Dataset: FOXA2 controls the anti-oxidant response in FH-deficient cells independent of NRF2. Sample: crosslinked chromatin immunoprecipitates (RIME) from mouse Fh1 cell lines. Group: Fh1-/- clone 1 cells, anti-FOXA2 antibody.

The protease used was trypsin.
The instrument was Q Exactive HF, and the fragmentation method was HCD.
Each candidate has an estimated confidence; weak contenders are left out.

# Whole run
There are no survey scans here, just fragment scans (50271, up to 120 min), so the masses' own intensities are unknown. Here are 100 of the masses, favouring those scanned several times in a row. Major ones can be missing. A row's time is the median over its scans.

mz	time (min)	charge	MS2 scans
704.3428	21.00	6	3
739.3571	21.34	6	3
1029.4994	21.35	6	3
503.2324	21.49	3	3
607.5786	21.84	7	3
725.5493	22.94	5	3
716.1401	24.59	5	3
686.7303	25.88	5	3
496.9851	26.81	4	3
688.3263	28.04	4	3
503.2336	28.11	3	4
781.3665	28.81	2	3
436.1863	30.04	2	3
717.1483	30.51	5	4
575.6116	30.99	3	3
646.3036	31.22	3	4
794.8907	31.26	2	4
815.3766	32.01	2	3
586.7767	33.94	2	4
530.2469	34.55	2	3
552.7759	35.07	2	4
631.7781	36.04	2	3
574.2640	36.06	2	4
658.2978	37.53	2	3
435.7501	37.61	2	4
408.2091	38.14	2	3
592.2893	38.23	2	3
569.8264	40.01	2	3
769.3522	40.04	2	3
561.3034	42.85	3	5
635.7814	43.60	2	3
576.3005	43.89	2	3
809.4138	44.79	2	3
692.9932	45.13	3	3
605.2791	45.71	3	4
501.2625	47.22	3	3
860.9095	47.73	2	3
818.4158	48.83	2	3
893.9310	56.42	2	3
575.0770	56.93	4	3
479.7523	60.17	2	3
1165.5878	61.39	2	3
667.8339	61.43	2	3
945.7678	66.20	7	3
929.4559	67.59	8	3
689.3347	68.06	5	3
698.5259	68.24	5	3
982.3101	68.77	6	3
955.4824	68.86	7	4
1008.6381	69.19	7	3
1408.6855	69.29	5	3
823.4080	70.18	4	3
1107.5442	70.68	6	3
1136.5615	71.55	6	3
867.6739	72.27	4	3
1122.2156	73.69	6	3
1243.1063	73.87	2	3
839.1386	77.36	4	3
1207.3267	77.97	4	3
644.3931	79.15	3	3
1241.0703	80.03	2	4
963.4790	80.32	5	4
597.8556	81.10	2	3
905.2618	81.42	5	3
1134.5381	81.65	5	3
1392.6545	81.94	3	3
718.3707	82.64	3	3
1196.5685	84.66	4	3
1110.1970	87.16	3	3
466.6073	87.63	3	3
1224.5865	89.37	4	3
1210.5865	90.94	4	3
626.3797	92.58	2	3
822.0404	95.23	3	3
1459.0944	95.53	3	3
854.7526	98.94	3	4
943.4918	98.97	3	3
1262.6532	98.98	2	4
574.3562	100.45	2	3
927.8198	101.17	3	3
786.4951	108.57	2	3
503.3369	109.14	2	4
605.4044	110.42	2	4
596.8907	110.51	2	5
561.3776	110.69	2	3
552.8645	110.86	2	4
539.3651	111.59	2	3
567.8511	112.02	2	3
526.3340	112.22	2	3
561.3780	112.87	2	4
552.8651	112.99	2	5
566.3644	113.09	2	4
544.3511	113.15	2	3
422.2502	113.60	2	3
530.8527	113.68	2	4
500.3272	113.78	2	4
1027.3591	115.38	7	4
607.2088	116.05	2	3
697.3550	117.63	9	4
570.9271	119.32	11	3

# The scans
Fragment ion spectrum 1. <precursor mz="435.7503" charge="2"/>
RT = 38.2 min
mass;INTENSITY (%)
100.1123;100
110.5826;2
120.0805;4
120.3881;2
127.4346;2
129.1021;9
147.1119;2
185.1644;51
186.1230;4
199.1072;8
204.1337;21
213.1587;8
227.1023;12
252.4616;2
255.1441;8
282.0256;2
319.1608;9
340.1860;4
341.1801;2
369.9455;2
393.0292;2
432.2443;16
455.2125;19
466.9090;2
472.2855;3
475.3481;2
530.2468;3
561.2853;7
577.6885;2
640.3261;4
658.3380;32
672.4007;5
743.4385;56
Possible sequences:
  VIPELN[+0.9840]GK [99%]
Protein: Glyceraldehyde-3-phosphate dehydrogenase (Gapdh, P16858)
Fragment matches: 185.1644 -> a2, 658.3380 -> y6, 204.1337 -> y2, 455.2125 -> int PELN[+0.9840], 432.2443 -> y4, 319.1608 -> y3, 129.1021 -> y1-H2O, 213.1587 -> b2, 561.2853 -> y5, 640.3261 -> y6-H2O, 186.1230 -> y2-H2O, 340.1860 -> int IPE, 147.1119 -> y1

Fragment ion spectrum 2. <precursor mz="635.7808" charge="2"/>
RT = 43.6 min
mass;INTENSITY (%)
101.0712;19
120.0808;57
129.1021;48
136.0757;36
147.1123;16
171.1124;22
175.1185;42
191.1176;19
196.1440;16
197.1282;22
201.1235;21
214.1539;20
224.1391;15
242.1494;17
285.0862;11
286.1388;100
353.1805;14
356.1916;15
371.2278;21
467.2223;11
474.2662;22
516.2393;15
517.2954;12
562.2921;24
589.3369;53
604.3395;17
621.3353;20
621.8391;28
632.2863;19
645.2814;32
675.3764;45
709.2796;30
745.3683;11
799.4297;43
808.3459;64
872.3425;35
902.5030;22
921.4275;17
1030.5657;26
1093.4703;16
Possible sequences:
  LGDLYEEEM[+15.9949]R [99%]
Protein: Vimentin (Vim, P20152)
Fragment matches: 286.1388 -> b3, 808.3459 -> y6-CH4SO, 175.1185 -> y1, 136.0757 -> Y immonium, 872.3425 -> y6, 645.2814 -> y5-CH4SO, 709.2796 -> y5, 171.1124 -> b2, 921.4275 -> y7-CH4SO, 1093.4703 -> y9-CH4SO, 516.2393 -> y4-CH4SO

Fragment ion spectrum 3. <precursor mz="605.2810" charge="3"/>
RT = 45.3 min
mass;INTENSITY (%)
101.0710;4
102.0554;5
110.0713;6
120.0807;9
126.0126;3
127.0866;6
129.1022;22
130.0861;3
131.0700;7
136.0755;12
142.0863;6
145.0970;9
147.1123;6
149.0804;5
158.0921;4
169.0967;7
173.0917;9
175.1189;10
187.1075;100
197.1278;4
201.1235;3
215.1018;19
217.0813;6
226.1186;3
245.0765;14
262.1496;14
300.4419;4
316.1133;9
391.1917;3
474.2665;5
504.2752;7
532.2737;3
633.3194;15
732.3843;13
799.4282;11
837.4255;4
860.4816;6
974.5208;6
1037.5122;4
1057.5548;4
Possible sequences:
  DVDEAYM[+15.9949]NKVELESR [99%]
Protein: Keratin, type II cytoskeletal 8 (Krt8, P11679) (or a close relative)
Fragment matches: 187.1075 -> a2, 215.1018 -> b2, 633.3194 -> y5, 245.0765 -> int DE, 262.1496 -> y2, 732.3843 -> y6, 136.0755 -> Y immonium, 175.1189 -> y1, 316.1133 -> int DEA, 504.2752 -> y4, 974.5208 -> y8, 217.0813 -> int ES, 860.4816 -> y7, 102.0554 -> E immonium, 158.0921 -> y1-NH3, 1057.5548 -> y9-CH4SO, 391.1917 -> y3

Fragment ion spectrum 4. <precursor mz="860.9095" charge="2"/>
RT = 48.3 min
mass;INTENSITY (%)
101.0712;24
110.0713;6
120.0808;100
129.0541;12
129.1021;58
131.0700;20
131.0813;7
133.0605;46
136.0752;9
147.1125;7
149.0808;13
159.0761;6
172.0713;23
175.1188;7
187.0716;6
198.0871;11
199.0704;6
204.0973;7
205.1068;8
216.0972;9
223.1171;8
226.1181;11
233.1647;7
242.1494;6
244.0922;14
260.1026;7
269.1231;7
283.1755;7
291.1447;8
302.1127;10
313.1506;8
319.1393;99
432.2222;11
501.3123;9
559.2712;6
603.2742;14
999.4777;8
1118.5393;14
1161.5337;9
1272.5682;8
Possible sequences:
  NGFIQSLKDDPSQSAN [90%]
Protein: Immunoglobulin G-binding protein A (spa, P38507, Staphylococcus aureus), a common contaminant
Fragment matches: 120.0808 -> F immonium, 319.1393 -> b3, 133.0605 -> y1, 101.0712 -> Q immonium, 172.0713 -> b2, 603.2742 -> y6, 1118.5393 -> b10, 432.2222 -> b4, 198.0871 -> int QS-H2O, 302.1127 -> b3-NH3, 216.0972 -> int QS, 1161.5337 -> y11, 1272.5682 -> y12-NH3, 291.1447 -> a3, 313.1506 -> int PSQ, 131.0813 -> int SA-CO, 204.0973 -> y2, 242.1494 -> int IQ, 187.0716 -> y2-NH3, 159.0761 -> int SA

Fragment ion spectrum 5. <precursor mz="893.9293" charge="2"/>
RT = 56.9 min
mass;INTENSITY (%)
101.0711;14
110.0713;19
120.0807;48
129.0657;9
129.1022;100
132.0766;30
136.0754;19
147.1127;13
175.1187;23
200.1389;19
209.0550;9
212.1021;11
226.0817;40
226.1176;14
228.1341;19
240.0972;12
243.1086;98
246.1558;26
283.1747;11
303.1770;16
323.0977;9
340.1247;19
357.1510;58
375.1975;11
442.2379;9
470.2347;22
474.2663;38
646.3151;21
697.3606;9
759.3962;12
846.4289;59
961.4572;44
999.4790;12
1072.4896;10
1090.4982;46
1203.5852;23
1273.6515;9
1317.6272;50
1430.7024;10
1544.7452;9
Possible sequences:
  NQNINLEN[+0.9840]SLGDVEAR [99%]
Protein: Keratin, type I cytoskeletal 18 (Krt18, P05784) (or a close relative)
Fragment matches: 243.1086 -> b2, 846.4289 -> y8, 357.1510 -> b3, 1317.6272 -> y12, 1090.4982 -> y10, 961.4572 -> y9, 226.0817 -> b2-NH3, 474.2663 -> y4, 246.1558 -> y2, 1203.5852 -> y11, 175.1187 -> y1, 470.2347 -> b4, 646.3151 -> y6, 340.1247 -> b3-NH3, 200.1389 -> int NI-CO, 228.1341 -> int NI, 101.0711 -> Q immonium, 759.3962 -> y7, 375.1975 -> y3, 1430.7024 -> y13, 1072.4896 -> y10-H2O, 442.2379 -> a4, 697.3606 -> b6, 1544.7452 -> y14

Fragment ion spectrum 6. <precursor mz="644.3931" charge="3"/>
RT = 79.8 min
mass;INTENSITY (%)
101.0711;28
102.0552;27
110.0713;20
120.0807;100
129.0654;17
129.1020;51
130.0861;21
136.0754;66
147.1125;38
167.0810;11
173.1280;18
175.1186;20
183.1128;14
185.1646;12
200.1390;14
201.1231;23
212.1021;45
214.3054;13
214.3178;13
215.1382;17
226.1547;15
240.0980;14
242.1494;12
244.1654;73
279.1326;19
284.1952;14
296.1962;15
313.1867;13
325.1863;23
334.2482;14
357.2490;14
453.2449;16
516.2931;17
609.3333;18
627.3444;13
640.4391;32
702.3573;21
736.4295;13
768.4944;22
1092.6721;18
Possible sequences:
  VTIAQGGVLPNIQAVLLPK [90%]
Protein: Histone H2AX (H2ax, P27661) (or a close relative)
Fragment matches: 244.1654 -> y2, 129.1020 -> y1-H2O, 147.1125 -> y1, 640.4391 -> y6, 101.0711 -> Q immonium, 201.1231 -> b2, 325.1863 -> int LPN, 768.4944 -> y7, 130.0861 -> y1-NH3, 1092.6721 -> y10, 173.1280 -> a2, 609.3333 -> b7-H2O, 453.2449 -> int PNIQ, 296.1962 -> b3-H2O, 226.1547 -> y2-H2O, 284.1952 -> int AVL, 183.1128 -> b2-H2O, 357.2490 -> y3, 313.1867 -> int IAQ, 627.3444 -> b7

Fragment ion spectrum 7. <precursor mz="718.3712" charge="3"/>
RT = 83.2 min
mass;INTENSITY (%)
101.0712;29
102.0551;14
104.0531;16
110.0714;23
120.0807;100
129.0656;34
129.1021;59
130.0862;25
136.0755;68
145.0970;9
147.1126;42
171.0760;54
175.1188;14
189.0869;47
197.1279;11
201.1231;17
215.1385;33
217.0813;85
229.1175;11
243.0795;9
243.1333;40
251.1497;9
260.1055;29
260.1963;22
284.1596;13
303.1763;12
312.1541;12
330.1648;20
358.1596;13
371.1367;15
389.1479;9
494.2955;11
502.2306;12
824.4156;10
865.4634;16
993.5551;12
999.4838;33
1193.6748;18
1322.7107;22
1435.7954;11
Possible sequences:
  TDLEMQIESLKEELAYLK [99%]
Protein: Keratin, type I cytoskeletal 19 (Krt19, P19001) (or a close relative)
Fragment matches: 217.0813 -> b2, 136.0755 -> Y immonium, 129.1021 -> y1-H2O, 189.0869 -> a2, 147.1126 -> y1, 243.1333 -> int LE, 215.1385 -> int LE-CO, 101.0712 -> Q immonium, 260.1055 -> int MQ, 130.0862 -> y1-NH3, 260.1963 -> y2, 1322.7107 -> y11, 330.1648 -> b3, 1193.6748 -> y10, 201.1231 -> int SL, 865.4634 -> y7, 104.0531 -> M immonium, 371.1367 -> int EMQ-H2O, 102.0551 -> E immonium, 358.1596 -> int DLE, 993.5551 -> y8, 502.2306 -> int LEMQ, 312.1541 -> b3-H2O, 1435.7954 -> y12, 229.1175 -> int DL, 494.2955 -> y4, 389.1479 -> int EMQ

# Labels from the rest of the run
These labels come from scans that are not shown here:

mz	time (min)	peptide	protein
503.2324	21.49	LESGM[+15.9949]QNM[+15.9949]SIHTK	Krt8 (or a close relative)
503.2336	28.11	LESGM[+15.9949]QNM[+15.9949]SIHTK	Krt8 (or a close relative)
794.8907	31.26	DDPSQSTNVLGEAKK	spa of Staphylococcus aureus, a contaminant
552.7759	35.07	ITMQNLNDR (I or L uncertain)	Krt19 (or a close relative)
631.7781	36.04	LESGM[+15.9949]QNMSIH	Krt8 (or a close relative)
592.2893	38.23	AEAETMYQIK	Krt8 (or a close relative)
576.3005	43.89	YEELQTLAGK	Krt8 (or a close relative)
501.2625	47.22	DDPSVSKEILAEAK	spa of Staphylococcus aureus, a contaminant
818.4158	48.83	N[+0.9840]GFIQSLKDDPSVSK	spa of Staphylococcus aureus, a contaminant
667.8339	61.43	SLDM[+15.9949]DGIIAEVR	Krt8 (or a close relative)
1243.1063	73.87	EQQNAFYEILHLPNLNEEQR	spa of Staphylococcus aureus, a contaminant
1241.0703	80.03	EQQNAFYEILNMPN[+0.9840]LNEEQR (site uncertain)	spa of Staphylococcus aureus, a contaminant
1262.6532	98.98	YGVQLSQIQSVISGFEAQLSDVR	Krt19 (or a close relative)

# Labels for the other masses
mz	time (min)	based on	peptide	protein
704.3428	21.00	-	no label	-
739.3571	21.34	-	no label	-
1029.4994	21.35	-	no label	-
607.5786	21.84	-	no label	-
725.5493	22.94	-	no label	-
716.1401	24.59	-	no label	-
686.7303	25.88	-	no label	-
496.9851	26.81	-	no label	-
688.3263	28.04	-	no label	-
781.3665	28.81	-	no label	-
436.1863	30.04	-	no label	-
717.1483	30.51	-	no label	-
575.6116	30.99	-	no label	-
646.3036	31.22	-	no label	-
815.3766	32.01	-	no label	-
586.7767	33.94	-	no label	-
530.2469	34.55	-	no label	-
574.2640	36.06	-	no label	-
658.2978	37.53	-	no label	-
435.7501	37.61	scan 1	VIPELN[+0.9840]GK	Gapdh
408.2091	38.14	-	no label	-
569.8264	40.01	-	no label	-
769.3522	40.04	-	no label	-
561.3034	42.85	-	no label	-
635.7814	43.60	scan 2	LGDLYEEEM[+15.9949]R	Vim
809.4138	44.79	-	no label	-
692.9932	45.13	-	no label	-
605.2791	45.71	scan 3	DVDEAYM[+15.9949]NKVELESR	Krt8 (or a close relative)
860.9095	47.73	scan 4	NGFIQSLKDDPSQSAN	spa of Staphylococcus aureus, a contaminant
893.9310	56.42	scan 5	NQNINLEN[+0.9840]SLGDVEAR	Krt18 (or a close relative)
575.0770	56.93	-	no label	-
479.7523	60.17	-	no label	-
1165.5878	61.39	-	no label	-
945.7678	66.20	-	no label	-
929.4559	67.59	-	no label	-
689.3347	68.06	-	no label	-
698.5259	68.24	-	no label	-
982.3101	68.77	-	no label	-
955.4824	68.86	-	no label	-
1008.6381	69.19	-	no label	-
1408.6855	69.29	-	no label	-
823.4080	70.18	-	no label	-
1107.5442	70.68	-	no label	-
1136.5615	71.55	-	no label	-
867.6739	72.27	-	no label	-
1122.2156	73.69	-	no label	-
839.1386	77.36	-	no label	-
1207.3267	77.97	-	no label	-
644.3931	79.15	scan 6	VTIAQGGVLPNIQAVLLPK	H2ax (or a close relative)
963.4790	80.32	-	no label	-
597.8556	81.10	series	likely a PEG-type polymer or detergent, one of a series 44.026 Da apart in neutral mass	-
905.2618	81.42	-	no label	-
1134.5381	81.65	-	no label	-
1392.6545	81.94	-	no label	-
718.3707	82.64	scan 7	TDLEMQIESLKEELAYLK	Krt19 (or a close relative)
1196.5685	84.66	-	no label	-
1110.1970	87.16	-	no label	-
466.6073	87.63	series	likely a PEG-type polymer or detergent, one of a series 44.026 Da apart in neutral mass	-
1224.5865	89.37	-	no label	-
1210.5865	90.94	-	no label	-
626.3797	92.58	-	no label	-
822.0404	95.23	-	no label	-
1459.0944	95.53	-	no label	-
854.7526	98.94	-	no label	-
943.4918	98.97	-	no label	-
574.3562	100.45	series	likely a PEG-type polymer or detergent, one of a series 44.026 Da apart in neutral mass	-
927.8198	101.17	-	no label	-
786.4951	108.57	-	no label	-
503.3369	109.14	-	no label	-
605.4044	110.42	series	likely a PEG-type polymer or detergent, one of a series 44.026 Da apart in neutral mass	-
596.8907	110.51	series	likely a PEG-type polymer or detergent, one of a series 44.026 Da apart in neutral mass	-
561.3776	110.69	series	likely a PEG-type polymer or detergent, one of a series 44.026 Da apart in neutral mass	-
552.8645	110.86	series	likely a PEG-type polymer or detergent, one of a series 44.026 Da apart in neutral mass	-
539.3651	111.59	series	likely a PEG-type polymer or detergent, one of a series 44.026 Da apart in neutral mass	-
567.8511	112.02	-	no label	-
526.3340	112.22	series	likely a PEG-type polymer or detergent, one of a series 44.026 Da apart in neutral mass	-
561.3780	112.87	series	likely a PEG-type polymer or detergent, one of a series 44.026 Da apart in neutral mass	-
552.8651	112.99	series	likely a PEG-type polymer or detergent, one of a series 44.026 Da apart in neutral mass	-
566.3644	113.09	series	likely a PEG-type polymer or detergent, one of a series 44.026 Da apart in neutral mass	-
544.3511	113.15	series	likely a PEG-type polymer or detergent, one of a series 44.026 Da apart in neutral mass	-
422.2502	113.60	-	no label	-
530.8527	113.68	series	likely a PEG-type polymer or detergent, one of a series 44.026 Da apart in neutral mass	-
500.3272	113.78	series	likely a PEG-type polymer or detergent, one of a series 44.026 Da apart in neutral mass	-
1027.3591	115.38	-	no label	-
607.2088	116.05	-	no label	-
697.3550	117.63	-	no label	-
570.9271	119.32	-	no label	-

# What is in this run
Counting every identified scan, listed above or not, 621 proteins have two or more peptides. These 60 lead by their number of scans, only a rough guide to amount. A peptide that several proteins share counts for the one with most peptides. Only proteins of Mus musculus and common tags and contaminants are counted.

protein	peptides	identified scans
Immunoglobulin G-binding protein A (spa, P38507, Staphylococcus aureus), a common contaminant	130	951
Keratin, type II cytoskeletal 8 (Krt8, P11679)	71	427
Keratin, type I cytoskeletal 19 (Krt19, P19001)	63	387
Plectin (Plec, Q9QXS1)	175	265
Keratin, type II cytoskeletal 7 (Krt7, Q9DCV7)	52	248
Keratin, type I cytoskeletal 18 (Krt18, P05784)	53	187
Myb-binding protein 1A (Mybbp1a, Q7TPV4)	51	91
Vimentin (Vim, P20152)	33	69
Cingulin (Cgn, P59242)	41	60
Nucleolin (Ncl, P09405)	25	47
Keratin, type I cytoskeletal 10 (KRT10, P13645, Homo sapiens), a common contaminant	23	41
Glyceraldehyde-3-phosphate dehydrogenase (Gapdh, P16858)	16	41
Epiplakin (Eppk1, Q8R0W0)	35	40
Myosin-9 (Myh9, Q8VDD5)	29	35
Tight junction protein 1 (Tjp1, P39447)	29	34
Probable ATP-dependent RNA helicase DDX5 (Ddx5, Q61656)	21	34
Albumin (ALB, P02769, Bos taurus), a common contaminant	17	34
Nucleophosmin (Npm1, Q61937)	11	34
Heterogeneous nuclear ribonucleoprotein K (Hnrnpk, P61979)	17	33
ATP-dependent RNA helicase A (Dhx9, O70133)	25	32
Sterol O-acyltransferase 1 (Soat1, Q61263)	14	31
Histone H4 (H4c1, P62806)	11	30
Heterogeneous nuclear ribonucleoprotein M (Hnrnpm, Q9D0E1)	21	29
Heterogeneous nuclear ribonucleoproteins A2/B1 (Hnrnpa2b1, O88569)	17	29
AHNAK nucleoprotein (Ahnak, E9Q616)	28	28
Protein RRP5 homolog (Pdcd11, Q6NS46)	25	28
Heat shock cognate 71 kDa protein (Hspa8, P63017)	21	28
Keratin, type I cytoskeletal 20 (Krt20, Q9D312)	19	28
Nucleolar RNA helicase 2 (Ddx21, Q9JIK5)	22	27
Keratin, type II cytoskeletal 1 (KRT1, P04264, Homo sapiens), a common contaminant	17	27
Tubulin beta-5 chain (Tubb5, P99024)	18	26
rRNA 2'-O-methyltransferase fibrillarin (Fbl, P35550)	11	26
Polypyrimidine tract-binding protein 1 (Ptbp1, P17225)	12	25
Filamin-A (Flna, Q8BTM8)	24	24
Heterogeneous nuclear ribonucleoprotein F (Hnrnpf, Q9Z2X1)	13	24
Peptidyl-prolyl cis-trans isomerase A (Ppia, P17742)	8	24
Far upstream element-binding protein 2 (Khsrp, Q3U0V1)	17	22
Tubulin alpha-1A chain (Tuba1a, P68369) (or a close relative)	14	22
Splicing factor, proline- and glutamine-rich (Sfpq, Q8VIJ6)	14	22
Desmoplakin (Dsp, E9Q557)	21	21
Nucleolar protein 56 (Nop56, Q9D6Z1)	20	21
Heterogeneous nuclear ribonucleoprotein U (Hnrnpu, Q8VEK3)	18	21
Keratin, type II cytoskeletal 4 (Krt4, P07744), a common contaminant	18	21
Heterogeneous nuclear ribonucleoprotein A3 (Hnrnpa3, Q8BG05)	13	21
Prelamin-A/C (Lmna, P48678)	17	20
28S rRNA (cytosine-C(5))-methyltransferase (Nop2, Q922K7)	15	20
Matrin-3 (Matr3, Q8K310)	13	20
Filamin-C (Flnc, Q8VHX6)	17	19
pre-rRNA 2'-O-ribose RNA methyltransferase FTSJ3 (Ftsj3, Q9DBE9)	16	19
Crystallin beta-gamma domain containing 1 (Crybg1, A0A0G2JG52)	16	19
Histone H2AX (H2ax, P27661) (or a close relative)	10	19
Small subunit processome component 20 homolog (Utp20, Q5XG71)	18	18
GTP-binding protein 4 (Gtpbp4, Q99ME9)	15	18
Protein transport protein Sec16A (Sec16a, E9QAT4)	15	18
Histone H2B type 1-F/J/L (H2bc7, P10853) (or a close relative)	7	18
RNA cytidine acetyltransferase (Nat10, Q8K224)	15	17
5'-3' exoribonuclease 2 (Xrn2, Q9DBR1)	14	17
ATP-dependent RNA helicase DDX18 (Ddx18, Q8K363)	14	17
Nucleolar protein 58 (Nop58, Q6DFW4)	13	17
RNA-binding protein FUS (Fus, P56959)	11	17